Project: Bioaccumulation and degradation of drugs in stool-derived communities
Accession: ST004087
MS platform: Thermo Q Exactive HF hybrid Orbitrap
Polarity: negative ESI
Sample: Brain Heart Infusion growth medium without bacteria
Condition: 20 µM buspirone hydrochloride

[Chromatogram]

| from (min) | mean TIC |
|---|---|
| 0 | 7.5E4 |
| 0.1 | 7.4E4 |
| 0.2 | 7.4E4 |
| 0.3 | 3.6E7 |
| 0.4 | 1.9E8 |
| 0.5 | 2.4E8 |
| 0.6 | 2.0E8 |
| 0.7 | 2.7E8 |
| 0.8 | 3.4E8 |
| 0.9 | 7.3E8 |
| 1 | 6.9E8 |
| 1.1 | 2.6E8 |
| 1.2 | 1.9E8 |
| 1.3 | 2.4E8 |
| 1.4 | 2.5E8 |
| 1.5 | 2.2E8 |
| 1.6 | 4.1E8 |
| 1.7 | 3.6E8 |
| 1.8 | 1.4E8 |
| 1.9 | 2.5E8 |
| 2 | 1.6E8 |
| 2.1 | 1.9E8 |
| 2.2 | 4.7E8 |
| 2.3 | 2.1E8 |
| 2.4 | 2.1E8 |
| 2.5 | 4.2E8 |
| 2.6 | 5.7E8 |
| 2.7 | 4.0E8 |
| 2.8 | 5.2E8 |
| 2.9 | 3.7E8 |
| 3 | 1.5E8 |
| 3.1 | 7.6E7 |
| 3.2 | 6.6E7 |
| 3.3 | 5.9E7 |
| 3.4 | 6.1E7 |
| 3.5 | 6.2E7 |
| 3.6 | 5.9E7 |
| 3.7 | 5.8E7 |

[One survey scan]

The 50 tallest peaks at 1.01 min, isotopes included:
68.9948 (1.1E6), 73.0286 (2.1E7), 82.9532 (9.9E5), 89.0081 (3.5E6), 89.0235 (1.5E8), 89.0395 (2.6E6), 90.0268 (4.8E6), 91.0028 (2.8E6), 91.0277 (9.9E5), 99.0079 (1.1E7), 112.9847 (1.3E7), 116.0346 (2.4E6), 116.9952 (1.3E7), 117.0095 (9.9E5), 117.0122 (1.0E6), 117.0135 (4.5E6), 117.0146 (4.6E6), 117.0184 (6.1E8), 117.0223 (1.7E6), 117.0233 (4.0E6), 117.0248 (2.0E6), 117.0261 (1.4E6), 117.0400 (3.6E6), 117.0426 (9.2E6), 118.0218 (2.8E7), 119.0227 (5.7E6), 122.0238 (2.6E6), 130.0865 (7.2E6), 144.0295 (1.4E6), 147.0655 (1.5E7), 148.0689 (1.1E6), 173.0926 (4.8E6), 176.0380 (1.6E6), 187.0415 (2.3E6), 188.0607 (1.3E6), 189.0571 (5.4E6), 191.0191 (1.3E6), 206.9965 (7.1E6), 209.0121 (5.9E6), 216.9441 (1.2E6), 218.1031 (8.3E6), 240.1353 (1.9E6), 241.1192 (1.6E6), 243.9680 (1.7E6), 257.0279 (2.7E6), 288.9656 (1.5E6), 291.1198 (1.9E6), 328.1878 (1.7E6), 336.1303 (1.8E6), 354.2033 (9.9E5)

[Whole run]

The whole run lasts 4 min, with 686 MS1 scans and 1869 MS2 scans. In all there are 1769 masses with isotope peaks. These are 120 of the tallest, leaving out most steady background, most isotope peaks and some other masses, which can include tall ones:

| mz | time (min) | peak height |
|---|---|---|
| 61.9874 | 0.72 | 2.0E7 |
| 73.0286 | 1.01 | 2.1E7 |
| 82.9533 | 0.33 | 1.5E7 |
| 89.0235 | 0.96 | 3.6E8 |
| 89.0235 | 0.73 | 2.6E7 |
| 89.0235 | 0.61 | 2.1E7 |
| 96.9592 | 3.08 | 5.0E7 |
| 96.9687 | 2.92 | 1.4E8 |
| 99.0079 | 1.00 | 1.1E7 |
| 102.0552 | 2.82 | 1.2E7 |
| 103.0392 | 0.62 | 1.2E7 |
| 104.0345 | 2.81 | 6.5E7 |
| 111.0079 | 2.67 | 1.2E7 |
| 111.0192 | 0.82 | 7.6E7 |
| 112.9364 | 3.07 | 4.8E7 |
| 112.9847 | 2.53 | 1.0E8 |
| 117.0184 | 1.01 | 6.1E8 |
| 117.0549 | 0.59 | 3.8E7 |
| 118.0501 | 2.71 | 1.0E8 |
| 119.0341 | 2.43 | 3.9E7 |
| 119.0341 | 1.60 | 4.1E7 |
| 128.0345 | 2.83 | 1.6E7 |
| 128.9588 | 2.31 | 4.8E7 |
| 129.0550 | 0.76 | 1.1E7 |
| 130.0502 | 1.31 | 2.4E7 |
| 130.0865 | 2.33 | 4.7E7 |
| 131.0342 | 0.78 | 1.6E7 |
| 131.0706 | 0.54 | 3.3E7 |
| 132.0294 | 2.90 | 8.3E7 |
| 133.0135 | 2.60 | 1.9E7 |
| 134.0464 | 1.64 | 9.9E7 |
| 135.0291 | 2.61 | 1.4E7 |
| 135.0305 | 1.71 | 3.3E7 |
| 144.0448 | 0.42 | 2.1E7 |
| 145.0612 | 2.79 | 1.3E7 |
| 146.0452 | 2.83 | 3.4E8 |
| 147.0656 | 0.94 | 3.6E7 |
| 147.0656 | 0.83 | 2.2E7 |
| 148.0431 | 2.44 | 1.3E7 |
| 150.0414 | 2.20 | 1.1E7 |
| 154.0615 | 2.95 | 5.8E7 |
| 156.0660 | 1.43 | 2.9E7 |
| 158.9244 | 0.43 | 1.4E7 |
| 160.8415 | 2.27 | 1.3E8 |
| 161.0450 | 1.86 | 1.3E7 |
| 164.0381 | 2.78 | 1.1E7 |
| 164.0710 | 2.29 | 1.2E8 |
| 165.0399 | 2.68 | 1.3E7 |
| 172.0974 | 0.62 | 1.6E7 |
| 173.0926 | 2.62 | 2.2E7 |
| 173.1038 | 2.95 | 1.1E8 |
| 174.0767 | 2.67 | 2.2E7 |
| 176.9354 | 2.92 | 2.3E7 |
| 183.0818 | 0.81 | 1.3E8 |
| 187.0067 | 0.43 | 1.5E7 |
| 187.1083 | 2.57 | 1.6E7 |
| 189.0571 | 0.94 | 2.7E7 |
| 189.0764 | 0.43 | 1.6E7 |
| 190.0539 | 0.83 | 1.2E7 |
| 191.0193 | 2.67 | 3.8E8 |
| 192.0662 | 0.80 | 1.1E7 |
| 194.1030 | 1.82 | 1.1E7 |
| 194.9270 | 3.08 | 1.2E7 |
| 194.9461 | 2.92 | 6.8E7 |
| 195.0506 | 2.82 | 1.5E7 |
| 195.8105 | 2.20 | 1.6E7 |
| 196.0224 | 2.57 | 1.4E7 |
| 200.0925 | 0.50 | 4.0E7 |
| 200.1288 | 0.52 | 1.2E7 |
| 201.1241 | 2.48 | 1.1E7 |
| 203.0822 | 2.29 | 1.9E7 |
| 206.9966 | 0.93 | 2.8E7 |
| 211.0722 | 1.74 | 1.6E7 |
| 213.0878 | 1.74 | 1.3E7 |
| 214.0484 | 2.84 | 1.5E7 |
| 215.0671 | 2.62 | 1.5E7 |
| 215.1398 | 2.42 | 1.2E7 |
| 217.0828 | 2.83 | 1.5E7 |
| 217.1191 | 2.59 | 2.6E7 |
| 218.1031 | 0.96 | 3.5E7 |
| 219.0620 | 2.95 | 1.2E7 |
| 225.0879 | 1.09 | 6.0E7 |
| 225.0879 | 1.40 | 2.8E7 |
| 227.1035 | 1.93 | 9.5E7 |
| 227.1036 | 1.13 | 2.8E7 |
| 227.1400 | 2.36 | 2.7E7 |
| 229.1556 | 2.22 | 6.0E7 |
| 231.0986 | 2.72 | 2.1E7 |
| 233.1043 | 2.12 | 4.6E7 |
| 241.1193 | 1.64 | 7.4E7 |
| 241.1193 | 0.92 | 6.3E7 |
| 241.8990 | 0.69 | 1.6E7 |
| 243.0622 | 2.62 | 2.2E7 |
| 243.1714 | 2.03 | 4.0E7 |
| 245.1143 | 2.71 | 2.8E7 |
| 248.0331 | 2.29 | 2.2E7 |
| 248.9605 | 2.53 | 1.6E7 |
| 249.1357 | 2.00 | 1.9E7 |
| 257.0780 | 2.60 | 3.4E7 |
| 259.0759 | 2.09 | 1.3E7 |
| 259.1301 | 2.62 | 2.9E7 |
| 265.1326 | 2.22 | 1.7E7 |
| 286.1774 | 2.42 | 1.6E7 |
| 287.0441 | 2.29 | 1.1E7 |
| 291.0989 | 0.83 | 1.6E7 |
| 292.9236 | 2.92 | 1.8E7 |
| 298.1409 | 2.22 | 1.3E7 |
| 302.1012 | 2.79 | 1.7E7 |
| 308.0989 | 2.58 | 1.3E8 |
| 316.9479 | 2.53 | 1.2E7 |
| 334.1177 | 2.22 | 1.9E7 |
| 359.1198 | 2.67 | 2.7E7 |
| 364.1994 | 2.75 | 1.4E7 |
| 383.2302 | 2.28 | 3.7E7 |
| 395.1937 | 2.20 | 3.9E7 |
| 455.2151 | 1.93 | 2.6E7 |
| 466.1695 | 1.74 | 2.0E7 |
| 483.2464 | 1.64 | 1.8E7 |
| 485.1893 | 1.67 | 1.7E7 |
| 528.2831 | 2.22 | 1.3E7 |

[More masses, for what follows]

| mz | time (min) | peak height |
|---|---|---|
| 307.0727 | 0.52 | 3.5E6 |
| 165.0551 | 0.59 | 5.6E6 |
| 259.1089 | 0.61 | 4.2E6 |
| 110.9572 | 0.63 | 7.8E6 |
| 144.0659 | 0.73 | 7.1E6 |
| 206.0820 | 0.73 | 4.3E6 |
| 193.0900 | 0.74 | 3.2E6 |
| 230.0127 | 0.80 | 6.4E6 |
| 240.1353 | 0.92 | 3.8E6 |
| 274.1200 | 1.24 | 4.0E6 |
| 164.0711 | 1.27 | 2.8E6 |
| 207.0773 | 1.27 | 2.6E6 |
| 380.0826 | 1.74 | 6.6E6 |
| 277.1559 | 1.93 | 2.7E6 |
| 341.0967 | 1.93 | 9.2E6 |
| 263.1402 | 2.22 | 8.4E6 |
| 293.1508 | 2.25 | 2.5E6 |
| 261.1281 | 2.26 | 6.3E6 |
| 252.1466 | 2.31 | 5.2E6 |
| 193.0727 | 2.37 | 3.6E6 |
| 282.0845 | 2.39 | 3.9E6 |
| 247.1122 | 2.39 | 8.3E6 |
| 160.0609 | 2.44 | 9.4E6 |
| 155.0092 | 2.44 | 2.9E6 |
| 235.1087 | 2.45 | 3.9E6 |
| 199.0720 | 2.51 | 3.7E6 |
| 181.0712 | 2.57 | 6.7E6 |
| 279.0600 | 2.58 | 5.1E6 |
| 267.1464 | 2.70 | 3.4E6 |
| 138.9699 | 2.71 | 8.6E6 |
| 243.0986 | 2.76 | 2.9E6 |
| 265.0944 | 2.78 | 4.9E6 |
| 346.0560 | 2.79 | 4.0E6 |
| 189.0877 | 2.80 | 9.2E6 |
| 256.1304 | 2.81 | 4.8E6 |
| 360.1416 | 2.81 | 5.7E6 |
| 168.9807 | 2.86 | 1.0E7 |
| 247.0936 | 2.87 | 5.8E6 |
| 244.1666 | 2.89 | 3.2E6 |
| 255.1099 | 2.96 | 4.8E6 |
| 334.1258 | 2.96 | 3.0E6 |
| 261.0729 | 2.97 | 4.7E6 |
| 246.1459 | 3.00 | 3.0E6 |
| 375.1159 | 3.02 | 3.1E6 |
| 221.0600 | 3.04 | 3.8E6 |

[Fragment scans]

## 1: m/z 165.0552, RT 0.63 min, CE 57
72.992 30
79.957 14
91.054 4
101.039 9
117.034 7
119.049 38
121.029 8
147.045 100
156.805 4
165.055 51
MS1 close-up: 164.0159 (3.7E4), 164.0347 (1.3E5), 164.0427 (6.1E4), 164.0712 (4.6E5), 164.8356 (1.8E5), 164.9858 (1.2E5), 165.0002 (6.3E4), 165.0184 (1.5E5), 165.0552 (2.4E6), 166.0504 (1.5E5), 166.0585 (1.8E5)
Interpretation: C9H10O3, seen as [M-H]-. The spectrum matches 3-phenyllactic acid, O=C(O)C(O)Cc1ccccc1 (MSI level 2). Class: Phenylpropanoic acids.
Peak formulas, by exact mass:
72.992 C2HO3- (loss of C7H8)
91.054 C7H7- (*Cc1ccccc1)
101.039 C8H5- (loss of CH2O2 + H2O)
117.034 C8H5O- (loss of CH4O2)
119.049 C8H7O- (loss of CH2O2)
147.045 C9H7O2- (loss of H2O)
165.055 C9H9O3- (precursor)

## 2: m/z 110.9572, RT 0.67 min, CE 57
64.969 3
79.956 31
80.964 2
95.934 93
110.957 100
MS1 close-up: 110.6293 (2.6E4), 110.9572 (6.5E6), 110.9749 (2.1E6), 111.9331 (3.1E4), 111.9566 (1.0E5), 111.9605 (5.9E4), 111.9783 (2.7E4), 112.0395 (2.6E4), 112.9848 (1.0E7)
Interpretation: [M-H]- of CH4O2S2; best candidate, uncertain: (sulfanylsulfonyl)methane, CS(=O)(=O)S. Confidence 0.53. Likely class: Sulfonyls.
Chance of each structure for CH4O2S2 [M-H]-:
(sulfanylsulfonyl)methane, CS(=O)(=O)S 0.53
sulfinosulfanylmethane, CSS(=O)O 0.14
something else 0.33

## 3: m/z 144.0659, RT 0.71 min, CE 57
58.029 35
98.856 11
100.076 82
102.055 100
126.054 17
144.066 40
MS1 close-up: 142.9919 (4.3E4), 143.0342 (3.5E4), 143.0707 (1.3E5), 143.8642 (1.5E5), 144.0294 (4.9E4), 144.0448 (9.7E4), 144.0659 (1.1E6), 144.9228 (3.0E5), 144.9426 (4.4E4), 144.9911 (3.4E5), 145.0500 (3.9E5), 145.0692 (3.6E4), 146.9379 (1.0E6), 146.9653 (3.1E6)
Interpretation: [M-H]- of C6H11NO3, probably 4-acetamidobutanoate, CC(=O)NCCCC(=O)O. Confidence 0.89.
Chance of each structure for C6H11NO3 [M-H]-:
4-acetamidobutanoate, CC(=O)NCCCC(=O)O 0.89
something else 0.11
Peak formulas, by exact mass:
58.029 C2H4NO- (loss of C4H6O2)
100.076 C5H10NO- (loss of CO2)
102.055 C4H8NO2- (loss of C2H2O)
126.054 C6H8NO2- (loss of H2O)
144.066 C6H10NO3- (precursor)

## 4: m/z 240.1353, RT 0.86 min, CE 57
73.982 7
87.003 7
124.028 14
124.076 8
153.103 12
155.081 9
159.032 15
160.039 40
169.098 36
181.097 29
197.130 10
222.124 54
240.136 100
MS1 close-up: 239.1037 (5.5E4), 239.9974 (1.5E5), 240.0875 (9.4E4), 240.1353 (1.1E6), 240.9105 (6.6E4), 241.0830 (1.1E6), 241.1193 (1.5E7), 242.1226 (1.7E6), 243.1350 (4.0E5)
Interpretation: Tentatively CC(C)CC1NC(=O)C(CCC(N)=O)NC1=O or a related isomer (C11H19N3O3, [M-H]-). Confidence 0.57. Likely class: Carboxylic acids and derivatives.
Peak formulas, by exact mass:
124.076 C7H10NO-
153.103 C8H13N2O- (loss of C3H5NO2)
155.081 C7H11N2O2- (loss of C4H7NO)
169.098 C8H13N2O2- (loss of C3H5NO)
181.097 C9H13N2O2- (loss of C2H5NO)
197.130 C10H17N2O2- (loss of HNCO)
222.124 C11H16N3O2- (loss of H2O)
240.136 C11H18N3O3- (precursor)

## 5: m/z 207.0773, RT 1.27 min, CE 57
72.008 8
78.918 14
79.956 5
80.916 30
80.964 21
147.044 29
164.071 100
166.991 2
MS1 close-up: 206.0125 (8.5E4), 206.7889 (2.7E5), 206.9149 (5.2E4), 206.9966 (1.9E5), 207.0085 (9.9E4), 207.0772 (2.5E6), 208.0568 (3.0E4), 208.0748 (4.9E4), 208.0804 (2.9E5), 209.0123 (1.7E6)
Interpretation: [M-H]- of C10H12N2O3, probably N-carbamoylphenylalanine, NC(=O)NC(Cc1ccccc1)C(=O)O. Confidence 0.77. Likely class: Carboxylic acids and derivatives.
Chance of each structure for C10H12N2O3 [M-H]-:
N-carbamoylphenylalanine, NC(=O)NC(Cc1ccccc1)C(=O)O 0.77
something else 0.23
Peak formulas, by exact mass:
72.008 C2H2NO2-
147.044 C9H7O2- (*C(Cc1ccccc1)C(=O)O)
164.071 C9H10NO2- (loss of HNCO)

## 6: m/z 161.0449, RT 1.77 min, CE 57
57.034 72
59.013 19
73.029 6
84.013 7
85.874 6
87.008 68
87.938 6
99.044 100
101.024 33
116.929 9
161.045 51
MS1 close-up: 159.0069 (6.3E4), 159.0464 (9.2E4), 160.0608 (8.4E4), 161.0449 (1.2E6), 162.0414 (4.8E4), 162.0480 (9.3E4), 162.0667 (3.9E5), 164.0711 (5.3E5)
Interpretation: Formula C6H10O5, ion [M-H]-. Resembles Meglutol (CC(O)(CC(=O)O)CC(=O)O) but not peak for peak; possibly an isomer. Belongs to Lipids and lipid-like molecules / Fatty Acyls.
Peak formulas, by exact mass:
57.034 C3H5O-
59.013 C2H3O2-
73.029 C3H5O2- (loss of C3H4O3)
99.044 C5H7O2- (loss of CH2O3)
101.024 C4H5O3- (loss of C2H4O2)
161.045 C6H9O5- (precursor)

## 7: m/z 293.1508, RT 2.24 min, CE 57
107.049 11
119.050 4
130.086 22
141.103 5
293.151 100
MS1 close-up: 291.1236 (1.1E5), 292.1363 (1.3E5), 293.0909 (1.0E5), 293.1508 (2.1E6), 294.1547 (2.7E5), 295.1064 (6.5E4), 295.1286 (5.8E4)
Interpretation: Tentatively H-Tyr-Leu-OH, CC(C)CC(NC(=O)C(N)Cc1ccc(O)cc1)C(=O)O or a related isomer (C15H22N2O4, [M-H]-). Confidence 0.54.
Peak formulas, by exact mass:
107.049 C7H7O-
119.050 C8H7O-
130.086 C6H12NO2-
141.103 C7H13N2O-
293.151 C15H21N2O4- (precursor)

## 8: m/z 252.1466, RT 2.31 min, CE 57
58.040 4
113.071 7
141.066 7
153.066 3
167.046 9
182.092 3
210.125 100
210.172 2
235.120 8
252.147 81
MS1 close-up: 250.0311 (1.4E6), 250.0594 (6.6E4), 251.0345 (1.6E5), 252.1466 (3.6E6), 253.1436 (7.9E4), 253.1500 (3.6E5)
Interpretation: Tentatively Verpacamide A, NC(N)=NCCCC1NC(=O)C2CCCN2C1=O or a related isomer (C11H19N5O2, [M-H]-). Confidence 0.62. Likely class: Carboxylic acids and derivatives.
Peak formulas, by exact mass:
113.071 C5H9N2O-
141.066 C6H9N2O2-
210.125 C10H16N3O2- (loss of CH2N2)
235.120 C11H15N4O2- (loss of NH3)
252.147 C11H18N5O2- (precursor)

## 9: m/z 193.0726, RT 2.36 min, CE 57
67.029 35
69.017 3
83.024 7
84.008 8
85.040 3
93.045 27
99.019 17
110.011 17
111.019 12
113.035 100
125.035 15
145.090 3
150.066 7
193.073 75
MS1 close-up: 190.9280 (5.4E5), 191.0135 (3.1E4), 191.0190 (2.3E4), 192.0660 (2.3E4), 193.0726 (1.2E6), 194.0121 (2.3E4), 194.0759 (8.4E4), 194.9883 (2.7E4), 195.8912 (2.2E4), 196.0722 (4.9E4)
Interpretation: Tentatively Cyclo(-Gly-His), O=C1CNC(=O)C(Cc2cnc[nH]2)N1 or a related isomer (C8H10N4O2, [M-H]-). Confidence 0.65. Likely class: Carboxylic acids and derivatives.
Peak formulas, by exact mass:
67.029 C3H3N2-
83.024 C3H3N2O-
84.008 C3H2NO2-
93.045 C5H5N2-
99.019 C3H3N2O2- (loss of C5H6N2)
111.019 C4H3N2O2- (loss of C4H6N2)
113.035 C4H5N2O2- (loss of C4H4N2)
125.035 C5H5N2O2- (loss of C3H4N2)
150.066 C7H8N3O- (loss of HNCO)
193.073 C8H9N4O2- (precursor)

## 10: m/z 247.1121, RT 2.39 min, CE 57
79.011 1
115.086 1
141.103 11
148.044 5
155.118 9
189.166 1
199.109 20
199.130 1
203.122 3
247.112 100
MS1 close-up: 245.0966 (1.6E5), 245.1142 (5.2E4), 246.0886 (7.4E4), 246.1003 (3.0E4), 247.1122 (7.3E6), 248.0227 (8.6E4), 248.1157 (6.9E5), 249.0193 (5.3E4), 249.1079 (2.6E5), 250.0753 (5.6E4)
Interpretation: Likely CSCCC(NC(=O)C(N)C(C)C)C(=O)O or a close isomer (C10H20N2O3S, [M-H]-). Confidence 0.84. Likely class: Carboxylic acids and derivatives.
Peak formulas, by exact mass:
115.086 C5H11N2O-
141.103 C7H13N2O-
148.044 C5H10NO2S- (loss of C5H9NO)
155.118 C8H15N2O- (loss of C2H4O2S)
199.109 C9H15N2O3- (loss of CH4S)
203.122 C9H19N2OS- (loss of CO2)
247.112 C10H19N2O3S- (precursor)

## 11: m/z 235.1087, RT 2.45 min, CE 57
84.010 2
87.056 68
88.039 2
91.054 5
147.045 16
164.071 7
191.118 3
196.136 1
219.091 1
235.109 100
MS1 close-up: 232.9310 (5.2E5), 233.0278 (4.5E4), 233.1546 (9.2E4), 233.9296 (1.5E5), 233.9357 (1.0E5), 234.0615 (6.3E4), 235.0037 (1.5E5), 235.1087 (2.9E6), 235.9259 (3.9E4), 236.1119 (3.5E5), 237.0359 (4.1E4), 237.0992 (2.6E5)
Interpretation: C12H16N2O3, seen as [M-H]-. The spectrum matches Ala-phe, CC(N)C(=O)NC(Cc1ccccc1)C(=O)O (MSI level 2).
Peak formulas, by exact mass:
87.056 C3H7N2O-
91.054 C7H7- (*Cc1ccccc1)
147.045 C9H7O2- (*C(Cc1ccccc1)C(=O)O)
164.071 C9H10NO2- (*NC(Cc1ccccc1)C(=O)O)
191.118 C11H15N2O- (loss of CO2)
235.109 C12H15N2O3- (precursor)

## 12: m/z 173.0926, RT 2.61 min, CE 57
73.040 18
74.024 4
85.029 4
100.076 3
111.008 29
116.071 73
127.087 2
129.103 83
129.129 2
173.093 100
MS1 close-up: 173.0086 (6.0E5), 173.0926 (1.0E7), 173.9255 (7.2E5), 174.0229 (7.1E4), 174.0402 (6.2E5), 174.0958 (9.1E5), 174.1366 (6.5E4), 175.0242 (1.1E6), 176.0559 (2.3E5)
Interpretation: Neutral formula C7H14N2O3 ([M-H]-); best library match Gly-Val, SMILES CC(C)C(N=C(O)CN)C(=O)O. Class: Organic acids and derivatives / Carboxylic acids and derivatives.
Peak formulas, by exact mass:
73.040 C2H5N2O-
100.076 C5H10NO- (loss of C2H3NO2)
116.071 C5H10NO2- (loss of C2H3NO)
127.087 C6H11N2O- (loss of CH2O2)
129.103 C6H13N2O- (loss of CO2)
173.093 C7H13N2O3- (precursor)

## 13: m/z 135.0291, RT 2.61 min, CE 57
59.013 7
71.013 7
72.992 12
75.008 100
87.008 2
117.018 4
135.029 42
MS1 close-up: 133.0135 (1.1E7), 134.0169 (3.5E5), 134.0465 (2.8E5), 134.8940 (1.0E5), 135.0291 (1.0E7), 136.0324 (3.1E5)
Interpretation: Neutral formula C4H8O5 ([M-H]-); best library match Threonic acid, SMILES O=C(O)C(O)C(O)CO. (Organic oxygen compounds > Organooxygen compounds).
Peak formulas, by exact mass:
59.013 C2H3O2- acetate or sugar cross-ring ion
71.013 C3H3O2- (loss of CH2O2 + H2O)
72.992 C2HO3- (loss of C2H6O2)
75.008 C2H3O3- (loss of C2H4O2)
87.008 C3H3O3- (loss of CH4O2)
117.018 C4H5O4- (loss of H2O)
135.029 C4H7O5- (precursor)

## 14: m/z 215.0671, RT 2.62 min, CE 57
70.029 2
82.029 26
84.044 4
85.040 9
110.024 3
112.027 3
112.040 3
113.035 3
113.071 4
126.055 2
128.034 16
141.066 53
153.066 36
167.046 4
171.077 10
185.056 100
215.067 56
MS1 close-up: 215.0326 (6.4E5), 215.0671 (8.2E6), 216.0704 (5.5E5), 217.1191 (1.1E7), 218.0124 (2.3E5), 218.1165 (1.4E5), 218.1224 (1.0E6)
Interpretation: Likely O=C1CCC(C(=O)NC(CO)C(=O)O)N1 or a close isomer (C8H12N2O5, [M-H]-). Confidence 0.72. Likely class: Carboxylic acids and derivatives.
Peak formulas, by exact mass:
82.029 C4H4NO-
85.040 C3H5N2O-
113.071 C5H9N2O-
128.034 C5H6NO3- (loss of C3H5NO2)
141.066 C6H9N2O2- (loss of C2H2O3)
153.066 C7H9N2O2- (loss of CH2O3)
167.046 C7H7N2O3- (loss of CH4O2)
171.077 C7H11N2O3- (loss of CO2)
185.056 C7H9N2O4- (loss of CH2O)
215.067 C8H11N2O5- (precursor)

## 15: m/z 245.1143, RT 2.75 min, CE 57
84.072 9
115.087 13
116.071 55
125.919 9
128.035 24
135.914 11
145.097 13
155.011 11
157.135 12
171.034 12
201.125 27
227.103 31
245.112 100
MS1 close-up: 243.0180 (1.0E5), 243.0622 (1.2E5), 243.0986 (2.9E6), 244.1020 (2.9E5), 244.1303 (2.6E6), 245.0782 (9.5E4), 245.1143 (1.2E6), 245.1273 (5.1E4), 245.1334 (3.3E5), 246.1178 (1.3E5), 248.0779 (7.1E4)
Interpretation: [M-H]- of C10H18N2O5. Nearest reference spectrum Val-Glu, CC(C)C(N)C(=O)NC(CCC(=O)O)C(=O)O; the fit is partial, so an isomer is as likely. Belongs to Organic acids and derivatives > Carboxylic acids and derivatives.
Peak formulas, by exact mass:
115.087 C5H11N2O-
116.071 C5H10NO2-
128.035 C5H6NO3-
157.135 C8H17N2O- (loss of C2O4)
201.125 C9H17N2O3- (loss of CO2)
227.103 C10H15N2O4- (loss of H2O)
245.112 C10H17N2O5- (precursor)

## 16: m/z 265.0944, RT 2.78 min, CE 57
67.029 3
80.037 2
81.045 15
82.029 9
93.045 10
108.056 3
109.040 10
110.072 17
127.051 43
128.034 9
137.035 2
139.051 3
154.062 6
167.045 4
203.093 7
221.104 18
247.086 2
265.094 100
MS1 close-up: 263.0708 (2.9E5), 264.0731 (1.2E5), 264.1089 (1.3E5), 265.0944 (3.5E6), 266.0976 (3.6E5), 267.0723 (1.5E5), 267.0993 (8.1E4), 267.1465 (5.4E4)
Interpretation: Likely O=C1CCC(C(=O)NC(Cc2cnc[nH]2)C(=O)O)N1 or a close isomer (C11H14N4O4, [M-H]-). Confidence 0.71. Likely class: Carboxylic acids and derivatives.
Peak formulas, by exact mass:
67.029 C3H3N2-
81.045 C4H5N2-
82.029 C4H4NO-
93.045 C5H5N2-
108.056 C5H6N3-
109.040 C5H5N2O-
110.072 C5H8N3-
127.051 C5H7N2O2-
128.034 C5H6NO3-
137.035 C6H5N2O2-
139.051 C6H7N2O2-
154.062 C6H8N3O2-
167.045 C7H7N2O3- (loss of C4H6N2O)
203.093 C10H11N4O- (loss of CH2O3)
221.104 C10H13N4O2- (loss of CO2)
265.094 C11H13N4O4- (precursor)

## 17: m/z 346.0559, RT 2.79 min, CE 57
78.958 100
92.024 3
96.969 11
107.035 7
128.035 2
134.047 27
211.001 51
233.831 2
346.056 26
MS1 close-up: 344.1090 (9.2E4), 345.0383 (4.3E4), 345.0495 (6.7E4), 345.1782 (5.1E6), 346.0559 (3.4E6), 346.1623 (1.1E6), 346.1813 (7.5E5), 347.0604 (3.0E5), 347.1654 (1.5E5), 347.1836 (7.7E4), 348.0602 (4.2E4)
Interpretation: Level 2: 3'-AMP | C10H14N5O7P | [M-H]- | P(=O)(O)(O)OC1C(CO)OC(n2cnc3c(N)ncnc32)C1O Ambiguous: adenosine 5'-monophosphate (Nc1ncnc2c1ncn2C1OC(COP(=O)(O)O)C(O)C1O) fits too.
Peak formulas, by exact mass:
78.958 O3P-
96.969 H2O4P-
346.056 C10H13N5O7P- (precursor)

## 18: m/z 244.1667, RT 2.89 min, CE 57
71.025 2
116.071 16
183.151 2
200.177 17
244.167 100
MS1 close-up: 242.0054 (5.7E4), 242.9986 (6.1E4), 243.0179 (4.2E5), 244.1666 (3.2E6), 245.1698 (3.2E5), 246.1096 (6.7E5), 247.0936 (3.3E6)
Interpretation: Tentatively Lysylvaline, CC(C)C(NC(=O)C(N)CCCCN)C(=O)O or a related isomer (C11H23N3O3, [M-H]-). Confidence 0.66. Likely class: Carboxylic acids and derivatives.
Peak formulas, by exact mass:
71.025 C2H3N2O-
116.071 C5H10NO2-
200.177 C10H22N3O- (loss of CO2)
244.167 C11H22N3O3- (precursor)

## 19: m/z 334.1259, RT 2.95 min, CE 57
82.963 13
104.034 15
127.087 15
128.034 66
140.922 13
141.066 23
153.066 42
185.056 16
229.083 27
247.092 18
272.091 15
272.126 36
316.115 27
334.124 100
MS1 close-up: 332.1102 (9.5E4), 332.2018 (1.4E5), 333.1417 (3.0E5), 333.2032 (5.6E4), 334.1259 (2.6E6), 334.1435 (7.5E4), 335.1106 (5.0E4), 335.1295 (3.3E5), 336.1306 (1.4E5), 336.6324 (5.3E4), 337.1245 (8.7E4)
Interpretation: Tentatively Thr-Glu-Ser, CC(O)C(N)C(=O)NC(CCC(=O)O)C(=O)NC(CO)C(=O)O or a related isomer (C12H21N3O8, [M-H]-). Confidence 0.57. Likely class: Polypeptides.
Peak formulas, by exact mass:
104.034 C3H6NO3-
127.087 C6H11N2O-
128.034 C5H6NO3-
141.066 C6H9N2O2-
153.066 C7H9N2O2-
185.056 C7H9N2O4-
229.083 C9H13N2O5-
247.092 C9H15N2O6- (loss of C3H5NO2)
272.126 C11H18N3O5- (loss of CH2O3)
316.115 C12H18N3O7- (loss of H2O)
334.124 C12H20N3O8- (precursor)

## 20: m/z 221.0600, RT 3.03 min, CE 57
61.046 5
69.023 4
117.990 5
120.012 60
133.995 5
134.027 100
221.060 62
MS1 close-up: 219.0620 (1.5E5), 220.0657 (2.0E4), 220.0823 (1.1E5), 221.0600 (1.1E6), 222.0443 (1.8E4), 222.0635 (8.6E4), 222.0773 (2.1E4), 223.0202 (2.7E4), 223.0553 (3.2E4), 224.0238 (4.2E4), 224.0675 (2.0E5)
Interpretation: Cystathionine, NC(CCSCC(N)C(=O)O)C(=O)O; C7H14N2O4S, [M-H]-. No standard was run. Confidence 0.95.
Chance of each structure for C7H14N2O4S [M-H]-:
Cystathionine, NC(CCSCC(N)C(=O)O)C(=O)O 0.95
something else 0.05
Peak formulas, by exact mass:
120.012 C3H6NO2S-
134.027 C4H8NO2S- (loss of C3H5NO2)
221.060 C7H13N2O4S- (precursor)

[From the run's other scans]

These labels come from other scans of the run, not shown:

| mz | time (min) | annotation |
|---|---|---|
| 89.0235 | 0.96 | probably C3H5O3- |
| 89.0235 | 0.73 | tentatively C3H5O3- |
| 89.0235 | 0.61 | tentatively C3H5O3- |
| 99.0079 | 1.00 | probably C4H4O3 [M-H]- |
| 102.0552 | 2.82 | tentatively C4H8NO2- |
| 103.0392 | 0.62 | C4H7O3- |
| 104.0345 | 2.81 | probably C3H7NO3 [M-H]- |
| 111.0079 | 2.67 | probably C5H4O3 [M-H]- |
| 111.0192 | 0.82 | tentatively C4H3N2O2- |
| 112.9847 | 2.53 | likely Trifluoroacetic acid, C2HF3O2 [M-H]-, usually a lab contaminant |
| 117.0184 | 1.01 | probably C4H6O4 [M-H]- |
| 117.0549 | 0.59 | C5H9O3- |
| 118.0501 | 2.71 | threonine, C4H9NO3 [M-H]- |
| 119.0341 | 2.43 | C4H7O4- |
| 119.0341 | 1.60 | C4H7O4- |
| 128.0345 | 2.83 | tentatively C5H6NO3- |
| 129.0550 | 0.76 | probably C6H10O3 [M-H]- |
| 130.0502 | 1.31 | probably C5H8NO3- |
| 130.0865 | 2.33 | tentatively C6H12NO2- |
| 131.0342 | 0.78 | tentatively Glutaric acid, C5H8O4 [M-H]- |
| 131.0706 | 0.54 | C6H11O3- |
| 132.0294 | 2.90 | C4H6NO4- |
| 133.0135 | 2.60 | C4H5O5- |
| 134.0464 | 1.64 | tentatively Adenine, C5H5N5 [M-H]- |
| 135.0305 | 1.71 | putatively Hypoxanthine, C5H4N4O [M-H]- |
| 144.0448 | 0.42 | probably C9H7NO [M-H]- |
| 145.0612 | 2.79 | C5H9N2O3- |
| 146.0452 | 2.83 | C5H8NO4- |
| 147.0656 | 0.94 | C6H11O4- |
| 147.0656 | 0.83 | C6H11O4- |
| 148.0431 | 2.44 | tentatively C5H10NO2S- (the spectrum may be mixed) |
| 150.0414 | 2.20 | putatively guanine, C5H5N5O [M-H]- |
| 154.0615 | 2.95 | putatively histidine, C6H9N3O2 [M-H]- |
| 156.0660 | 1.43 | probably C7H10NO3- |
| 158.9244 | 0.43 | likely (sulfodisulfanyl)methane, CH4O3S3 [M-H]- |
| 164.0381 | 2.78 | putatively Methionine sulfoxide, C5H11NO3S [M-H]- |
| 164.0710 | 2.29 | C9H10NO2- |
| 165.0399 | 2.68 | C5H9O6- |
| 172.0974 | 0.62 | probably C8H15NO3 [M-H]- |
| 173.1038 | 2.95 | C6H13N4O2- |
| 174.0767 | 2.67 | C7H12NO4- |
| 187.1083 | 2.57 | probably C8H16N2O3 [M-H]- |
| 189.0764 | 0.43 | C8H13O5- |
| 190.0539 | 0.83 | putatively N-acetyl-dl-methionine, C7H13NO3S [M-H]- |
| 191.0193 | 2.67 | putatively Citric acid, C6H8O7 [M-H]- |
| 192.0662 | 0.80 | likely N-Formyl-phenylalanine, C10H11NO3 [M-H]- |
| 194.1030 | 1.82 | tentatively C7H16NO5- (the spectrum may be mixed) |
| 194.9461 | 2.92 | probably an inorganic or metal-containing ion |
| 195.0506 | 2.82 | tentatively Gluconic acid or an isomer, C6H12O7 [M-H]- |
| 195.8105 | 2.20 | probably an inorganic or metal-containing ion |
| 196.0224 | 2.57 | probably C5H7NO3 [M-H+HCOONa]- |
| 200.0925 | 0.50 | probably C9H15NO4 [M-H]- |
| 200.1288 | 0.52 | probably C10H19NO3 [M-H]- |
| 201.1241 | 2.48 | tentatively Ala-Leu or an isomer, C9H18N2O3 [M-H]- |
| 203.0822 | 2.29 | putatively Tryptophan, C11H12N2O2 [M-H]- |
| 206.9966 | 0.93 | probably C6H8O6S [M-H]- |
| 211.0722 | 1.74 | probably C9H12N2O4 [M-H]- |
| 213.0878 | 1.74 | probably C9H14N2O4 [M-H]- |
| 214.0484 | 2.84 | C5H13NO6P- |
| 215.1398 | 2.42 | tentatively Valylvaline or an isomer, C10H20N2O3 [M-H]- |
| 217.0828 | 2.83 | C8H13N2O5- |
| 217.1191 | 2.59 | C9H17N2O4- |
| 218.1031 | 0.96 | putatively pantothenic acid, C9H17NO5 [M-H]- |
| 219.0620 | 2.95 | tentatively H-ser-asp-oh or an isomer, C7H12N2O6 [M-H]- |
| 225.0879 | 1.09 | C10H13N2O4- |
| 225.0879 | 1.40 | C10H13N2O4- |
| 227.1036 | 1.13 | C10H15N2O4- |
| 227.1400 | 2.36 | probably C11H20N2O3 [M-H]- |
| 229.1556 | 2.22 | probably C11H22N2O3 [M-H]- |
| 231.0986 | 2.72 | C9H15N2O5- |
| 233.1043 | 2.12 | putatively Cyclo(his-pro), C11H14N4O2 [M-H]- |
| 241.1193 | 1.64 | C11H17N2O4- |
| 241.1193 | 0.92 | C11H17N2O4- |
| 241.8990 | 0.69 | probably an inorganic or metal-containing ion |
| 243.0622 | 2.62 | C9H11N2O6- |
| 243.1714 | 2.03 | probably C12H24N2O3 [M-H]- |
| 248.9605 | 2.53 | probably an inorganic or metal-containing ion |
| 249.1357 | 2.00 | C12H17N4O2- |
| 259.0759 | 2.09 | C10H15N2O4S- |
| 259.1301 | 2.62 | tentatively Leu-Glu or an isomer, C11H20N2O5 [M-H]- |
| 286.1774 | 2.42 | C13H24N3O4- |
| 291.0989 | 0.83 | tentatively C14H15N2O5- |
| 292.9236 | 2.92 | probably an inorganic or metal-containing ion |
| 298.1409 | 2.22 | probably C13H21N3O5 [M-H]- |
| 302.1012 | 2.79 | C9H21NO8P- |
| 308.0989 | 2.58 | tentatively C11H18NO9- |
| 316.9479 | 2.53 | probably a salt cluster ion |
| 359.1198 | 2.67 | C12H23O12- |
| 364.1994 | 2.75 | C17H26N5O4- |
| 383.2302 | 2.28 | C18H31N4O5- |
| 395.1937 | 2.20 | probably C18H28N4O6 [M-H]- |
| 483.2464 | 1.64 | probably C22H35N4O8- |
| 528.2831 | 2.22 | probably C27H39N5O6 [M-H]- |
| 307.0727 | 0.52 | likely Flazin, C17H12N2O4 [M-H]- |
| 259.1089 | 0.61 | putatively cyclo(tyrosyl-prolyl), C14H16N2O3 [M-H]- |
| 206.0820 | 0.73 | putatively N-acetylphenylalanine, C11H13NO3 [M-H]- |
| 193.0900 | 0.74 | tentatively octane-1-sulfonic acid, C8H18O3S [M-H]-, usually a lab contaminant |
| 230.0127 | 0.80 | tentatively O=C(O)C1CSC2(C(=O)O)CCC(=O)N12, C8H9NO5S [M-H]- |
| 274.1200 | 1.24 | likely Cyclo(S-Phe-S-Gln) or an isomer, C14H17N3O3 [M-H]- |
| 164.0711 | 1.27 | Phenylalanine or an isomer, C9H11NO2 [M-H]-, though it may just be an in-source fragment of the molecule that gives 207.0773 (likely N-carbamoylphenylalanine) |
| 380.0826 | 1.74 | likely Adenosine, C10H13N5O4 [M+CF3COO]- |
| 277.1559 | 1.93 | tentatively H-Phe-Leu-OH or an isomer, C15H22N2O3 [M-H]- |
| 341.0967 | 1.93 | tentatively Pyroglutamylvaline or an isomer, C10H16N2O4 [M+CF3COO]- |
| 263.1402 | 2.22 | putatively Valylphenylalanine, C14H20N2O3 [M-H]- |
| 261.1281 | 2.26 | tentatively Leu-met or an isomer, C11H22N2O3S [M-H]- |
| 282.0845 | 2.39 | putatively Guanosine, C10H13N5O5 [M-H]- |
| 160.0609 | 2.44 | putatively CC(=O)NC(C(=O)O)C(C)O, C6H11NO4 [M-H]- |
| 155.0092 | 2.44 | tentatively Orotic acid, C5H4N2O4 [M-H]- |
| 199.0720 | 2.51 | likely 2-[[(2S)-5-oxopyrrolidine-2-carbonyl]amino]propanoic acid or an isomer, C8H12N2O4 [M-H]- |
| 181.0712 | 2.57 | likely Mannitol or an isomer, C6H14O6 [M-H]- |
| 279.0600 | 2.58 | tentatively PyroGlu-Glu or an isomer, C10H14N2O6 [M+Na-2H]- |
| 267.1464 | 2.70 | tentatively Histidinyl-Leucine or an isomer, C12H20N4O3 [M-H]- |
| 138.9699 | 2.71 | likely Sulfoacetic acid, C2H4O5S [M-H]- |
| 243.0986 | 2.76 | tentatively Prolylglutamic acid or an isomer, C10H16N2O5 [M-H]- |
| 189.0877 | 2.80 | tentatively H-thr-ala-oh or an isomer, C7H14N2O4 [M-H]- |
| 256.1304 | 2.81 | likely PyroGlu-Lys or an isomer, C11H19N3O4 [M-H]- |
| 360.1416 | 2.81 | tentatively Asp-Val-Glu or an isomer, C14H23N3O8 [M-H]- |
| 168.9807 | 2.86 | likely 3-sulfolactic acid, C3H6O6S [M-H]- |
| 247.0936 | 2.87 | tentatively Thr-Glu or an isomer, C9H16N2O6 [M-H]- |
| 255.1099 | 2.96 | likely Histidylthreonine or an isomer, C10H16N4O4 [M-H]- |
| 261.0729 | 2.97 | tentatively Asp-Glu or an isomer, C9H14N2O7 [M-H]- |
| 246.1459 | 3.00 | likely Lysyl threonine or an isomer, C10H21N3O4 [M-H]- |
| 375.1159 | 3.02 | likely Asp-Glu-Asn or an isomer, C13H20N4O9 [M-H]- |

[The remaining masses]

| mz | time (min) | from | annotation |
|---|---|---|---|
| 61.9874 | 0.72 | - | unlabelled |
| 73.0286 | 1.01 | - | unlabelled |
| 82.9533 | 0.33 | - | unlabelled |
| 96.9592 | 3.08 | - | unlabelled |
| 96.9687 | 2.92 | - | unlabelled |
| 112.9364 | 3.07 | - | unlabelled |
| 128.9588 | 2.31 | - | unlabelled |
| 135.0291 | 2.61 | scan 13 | putatively Threonic acid, C4H8O5 [M-H]- |
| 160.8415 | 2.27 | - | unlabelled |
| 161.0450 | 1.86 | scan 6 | tentatively Meglutol or an isomer, C6H10O5 [M-H]- |
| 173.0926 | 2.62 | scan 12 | putatively Gly-Val, C7H14N2O3 [M-H]- |
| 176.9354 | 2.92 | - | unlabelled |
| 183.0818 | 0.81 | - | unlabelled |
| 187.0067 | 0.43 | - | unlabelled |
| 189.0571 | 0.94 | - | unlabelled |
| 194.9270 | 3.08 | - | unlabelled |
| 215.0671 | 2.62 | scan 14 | likely O=C1CCC(C(=O)NC(CO)C(=O)O)N1 or an isomer, C8H12N2O5 [M-H]- |
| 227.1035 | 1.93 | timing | probably [M-H]- of the molecule that gives 341.0967 (tentatively Pyroglutamylvaline or an isomer) |
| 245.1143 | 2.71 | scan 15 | tentatively Val-Glu or an isomer, C10H18N2O5 [M-H]- |
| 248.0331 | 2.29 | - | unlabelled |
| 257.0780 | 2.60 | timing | probably [M-H]- of the molecule that gives 279.0600 (tentatively PyroGlu-Glu or an isomer) |
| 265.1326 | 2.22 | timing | probably [M+Cl]- of the molecule that gives 229.1556 (C11H22N2O3) |
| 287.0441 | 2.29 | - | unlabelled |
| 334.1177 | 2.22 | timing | probably [M+Cl]- of the molecule that gives 298.1409 (C13H21N3O5) |
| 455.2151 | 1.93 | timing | probably [2M-H]- of the molecule that gives 341.0967 (tentatively Pyroglutamylvaline or an isomer) |
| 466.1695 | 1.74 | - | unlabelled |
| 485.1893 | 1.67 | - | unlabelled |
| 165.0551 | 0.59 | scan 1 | putatively 3-phenyllactic acid, C9H10O3 [M-H]- |
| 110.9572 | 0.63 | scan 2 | tentatively (sulfanylsulfonyl)methane, CH4O2S2 [M-H]- |
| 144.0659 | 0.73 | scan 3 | likely 4-acetamidobutanoate, C6H11NO3 [M-H]- |
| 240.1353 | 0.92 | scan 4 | tentatively CC(C)CC1NC(=O)C(CCC(N)=O)NC1=O or an isomer, C11H19N3O3 [M-H]- |
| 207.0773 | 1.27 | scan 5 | likely N-carbamoylphenylalanine, C10H12N2O3 [M-H]- |
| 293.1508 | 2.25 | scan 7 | tentatively H-Tyr-Leu-OH or an isomer, C15H22N2O4 [M-H]- |
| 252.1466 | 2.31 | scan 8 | tentatively Verpacamide A or an isomer, C11H19N5O2 [M-H]- |
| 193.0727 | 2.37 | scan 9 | tentatively Cyclo(-Gly-His) or an isomer, C8H10N4O2 [M-H]- |
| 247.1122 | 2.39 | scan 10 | likely CSCCC(NC(=O)C(N)C(C)C)C(=O)O or an isomer, C10H20N2O3S [M-H]- |
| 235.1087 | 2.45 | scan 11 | putatively Ala-phe, C12H16N2O3 [M-H]- |
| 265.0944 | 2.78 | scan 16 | likely O=C1CCC(C(=O)NC(Cc2cnc[nH]2)C(=O)O)N1 or an isomer, C11H14N4O4 [M-H]- |
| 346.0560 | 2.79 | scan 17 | putatively 3'-AMP or an isomer, C10H14N5O7P [M-H]- |
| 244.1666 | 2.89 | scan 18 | tentatively Lysylvaline or an isomer, C11H23N3O3 [M-H]- |
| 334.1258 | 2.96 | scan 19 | tentatively Thr-Glu-Ser or an isomer, C12H21N3O8 [M-H]- |
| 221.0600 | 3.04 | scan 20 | Cystathionine, C7H14N2O4S [M-H]- |

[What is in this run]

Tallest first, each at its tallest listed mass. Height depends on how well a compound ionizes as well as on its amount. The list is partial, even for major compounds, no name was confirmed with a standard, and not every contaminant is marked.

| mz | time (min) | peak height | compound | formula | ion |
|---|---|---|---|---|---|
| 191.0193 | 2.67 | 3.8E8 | putatively Citric acid | C6H8O7 | [M-H]- |
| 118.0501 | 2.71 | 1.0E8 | threonine | C4H9NO3 | [M-H]- |
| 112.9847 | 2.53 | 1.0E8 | likely Trifluoroacetic acid, usually a lab contaminant | C2HF3O2 | [M-H]- |
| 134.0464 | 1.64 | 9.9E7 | tentatively Adenine | C5H5N5 | [M-H]- |
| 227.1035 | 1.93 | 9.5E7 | tentatively Pyroglutamylvaline or an isomer | C10H16N2O4 | probably [M-H]- |
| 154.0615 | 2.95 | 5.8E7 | putatively histidine | C6H9N3O2 | [M-H]- |
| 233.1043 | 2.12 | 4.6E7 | putatively Cyclo(his-pro) | C11H14N4O2 | [M-H]- |
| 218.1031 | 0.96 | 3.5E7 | putatively pantothenic acid | C9H17NO5 | [M-H]- |
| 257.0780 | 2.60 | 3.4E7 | tentatively PyroGlu-Glu or an isomer | C10H14N2O6 | probably [M-H]- |
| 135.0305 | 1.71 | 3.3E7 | putatively Hypoxanthine | C5H4N4O | [M-H]- |
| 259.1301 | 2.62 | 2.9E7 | tentatively Leu-Glu or an isomer | C11H20N2O5 | [M-H]- |
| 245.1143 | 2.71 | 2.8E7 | tentatively Val-Glu or an isomer | C10H18N2O5 | [M-H]- |
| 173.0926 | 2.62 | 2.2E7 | putatively Gly-Val | C7H14N2O3 | [M-H]- |
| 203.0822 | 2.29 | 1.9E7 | putatively Tryptophan | C11H12N2O2 | [M-H]- |
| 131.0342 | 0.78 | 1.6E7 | tentatively Glutaric acid | C5H8O4 | [M-H]- |
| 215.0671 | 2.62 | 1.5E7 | likely O=C1CCC(C(=O)NC(CO)C(=O)O)N1 or an isomer | C8H12N2O5 | [M-H]- |
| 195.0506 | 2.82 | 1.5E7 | tentatively Gluconic acid or an isomer | C6H12O7 | [M-H]- |
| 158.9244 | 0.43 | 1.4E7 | likely (sulfodisulfanyl)methane | CH4O3S3 | [M-H]- |
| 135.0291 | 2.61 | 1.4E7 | putatively Threonic acid | C4H8O5 | [M-H]- |
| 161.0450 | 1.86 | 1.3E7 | tentatively Meglutol or an isomer | C6H10O5 | [M-H]- |
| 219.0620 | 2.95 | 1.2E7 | tentatively H-ser-asp-oh or an isomer | C7H12N2O6 | [M-H]- |
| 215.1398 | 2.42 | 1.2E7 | tentatively Valylvaline or an isomer | C10H20N2O3 | [M-H]- |
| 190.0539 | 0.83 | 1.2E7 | putatively N-acetyl-dl-methionine | C7H13NO3S | [M-H]- |
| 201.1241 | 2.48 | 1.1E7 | tentatively Ala-Leu or an isomer | C9H18N2O3 | [M-H]- |
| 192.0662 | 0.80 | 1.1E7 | likely N-Formyl-phenylalanine | C10H11NO3 | [M-H]- |
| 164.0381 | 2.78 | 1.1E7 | putatively Methionine sulfoxide | C5H11NO3S | [M-H]- |
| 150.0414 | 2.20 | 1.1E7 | putatively guanine | C5H5N5O | [M-H]- |
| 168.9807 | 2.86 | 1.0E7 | likely 3-sulfolactic acid | C3H6O6S | [M-H]- |
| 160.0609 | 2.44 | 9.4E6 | putatively CC(=O)NC(C(=O)O)C(C)O | C6H11NO4 | [M-H]- |
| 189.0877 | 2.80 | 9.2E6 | tentatively H-thr-ala-oh or an isomer | C7H14N2O4 | [M-H]- |
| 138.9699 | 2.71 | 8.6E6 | likely Sulfoacetic acid | C2H4O5S | [M-H]- |
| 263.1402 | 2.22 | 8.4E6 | putatively Valylphenylalanine | C14H20N2O3 | [M-H]- |
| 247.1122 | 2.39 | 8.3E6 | likely CSCCC(NC(=O)C(N)C(C)C)C(=O)O or an isomer | C10H20N2O3S | [M-H]- |
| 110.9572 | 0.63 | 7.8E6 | tentatively (sulfanylsulfonyl)methane | CH4O2S2 | [M-H]- |
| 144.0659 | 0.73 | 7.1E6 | likely 4-acetamidobutanoate | C6H11NO3 | [M-H]- |
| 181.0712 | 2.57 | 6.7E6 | likely Mannitol or an isomer | C6H14O6 | [M-H]- |
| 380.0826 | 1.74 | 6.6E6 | likely Adenosine | C10H13N5O4 | [M+CF3COO]- |
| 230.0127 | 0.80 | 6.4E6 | tentatively O=C(O)C1CSC2(C(=O)O)CCC(=O)N12 | C8H9NO5S | [M-H]- |
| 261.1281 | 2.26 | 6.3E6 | tentatively Leu-met or an isomer | C11H22N2O3S | [M-H]- |
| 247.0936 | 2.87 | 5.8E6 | tentatively Thr-Glu or an isomer | C9H16N2O6 | [M-H]- |
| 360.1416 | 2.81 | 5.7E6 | tentatively Asp-Val-Glu or an isomer | C14H23N3O8 | [M-H]- |
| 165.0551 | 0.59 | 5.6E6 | putatively 3-phenyllactic acid | C9H10O3 | [M-H]- |
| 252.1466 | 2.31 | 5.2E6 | tentatively Verpacamide A or an isomer | C11H19N5O2 | [M-H]- |
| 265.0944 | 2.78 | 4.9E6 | likely O=C1CCC(C(=O)NC(Cc2cnc[nH]2)C(=O)O)N1 or an isomer | C11H14N4O4 | [M-H]- |
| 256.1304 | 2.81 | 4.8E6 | likely PyroGlu-Lys or an isomer | C11H19N3O4 | [M-H]- |
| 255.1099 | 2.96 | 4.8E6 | likely Histidylthreonine or an isomer | C10H16N4O4 | [M-H]- |
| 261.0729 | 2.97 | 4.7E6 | tentatively Asp-Glu or an isomer | C9H14N2O7 | [M-H]- |
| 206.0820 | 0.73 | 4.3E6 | putatively N-acetylphenylalanine | C11H13NO3 | [M-H]- |
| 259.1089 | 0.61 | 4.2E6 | putatively cyclo(tyrosyl-prolyl) | C14H16N2O3 | [M-H]- |
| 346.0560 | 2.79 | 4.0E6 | putatively 3'-AMP or an isomer | C10H14N5O7P | [M-H]- |
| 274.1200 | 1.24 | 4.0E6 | likely Cyclo(S-Phe-S-Gln) or an isomer | C14H17N3O3 | [M-H]- |
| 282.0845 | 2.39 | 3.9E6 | putatively Guanosine | C10H13N5O5 | [M-H]- |
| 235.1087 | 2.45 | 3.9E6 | putatively Ala-phe | C12H16N2O3 | [M-H]- |
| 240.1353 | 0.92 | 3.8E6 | tentatively CC(C)CC1NC(=O)C(CCC(N)=O)NC1=O or an isomer | C11H19N3O3 | [M-H]- |
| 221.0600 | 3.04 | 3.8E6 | Cystathionine | C7H14N2O4S | [M-H]- |
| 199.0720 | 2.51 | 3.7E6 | likely 2-[[(2S)-5-oxopyrrolidine-2-carbonyl]amino]propanoic acid or an isomer | C8H12N2O4 | [M-H]- |
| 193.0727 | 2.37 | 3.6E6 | tentatively Cyclo(-Gly-His) or an isomer | C8H10N4O2 | [M-H]- |
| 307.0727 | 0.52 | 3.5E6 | likely Flazin | C17H12N2O4 | [M-H]- |
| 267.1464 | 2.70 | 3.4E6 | tentatively Histidinyl-Leucine or an isomer | C12H20N4O3 | [M-H]- |
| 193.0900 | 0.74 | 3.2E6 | tentatively octane-1-sulfonic acid, usually a lab contaminant | C8H18O3S | [M-H]- |
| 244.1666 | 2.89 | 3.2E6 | tentatively Lysylvaline or an isomer | C11H23N3O3 | [M-H]- |
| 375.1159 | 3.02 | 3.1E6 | likely Asp-Glu-Asn or an isomer | C13H20N4O9 | [M-H]- |
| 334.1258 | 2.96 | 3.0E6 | tentatively Thr-Glu-Ser or an isomer | C12H21N3O8 | [M-H]- |
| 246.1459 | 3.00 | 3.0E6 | likely Lysyl threonine or an isomer | C10H21N3O4 | [M-H]- |
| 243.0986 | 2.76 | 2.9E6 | tentatively Prolylglutamic acid or an isomer | C10H16N2O5 | [M-H]- |
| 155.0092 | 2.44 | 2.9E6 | tentatively Orotic acid | C5H4N2O4 | [M-H]- |
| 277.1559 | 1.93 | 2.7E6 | tentatively H-Phe-Leu-OH or an isomer | C15H22N2O3 | [M-H]- |
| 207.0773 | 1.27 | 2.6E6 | likely N-carbamoylphenylalanine | C10H12N2O3 | [M-H]- |
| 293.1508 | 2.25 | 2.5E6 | tentatively H-Tyr-Leu-OH or an isomer | C15H22N2O4 | [M-H]- |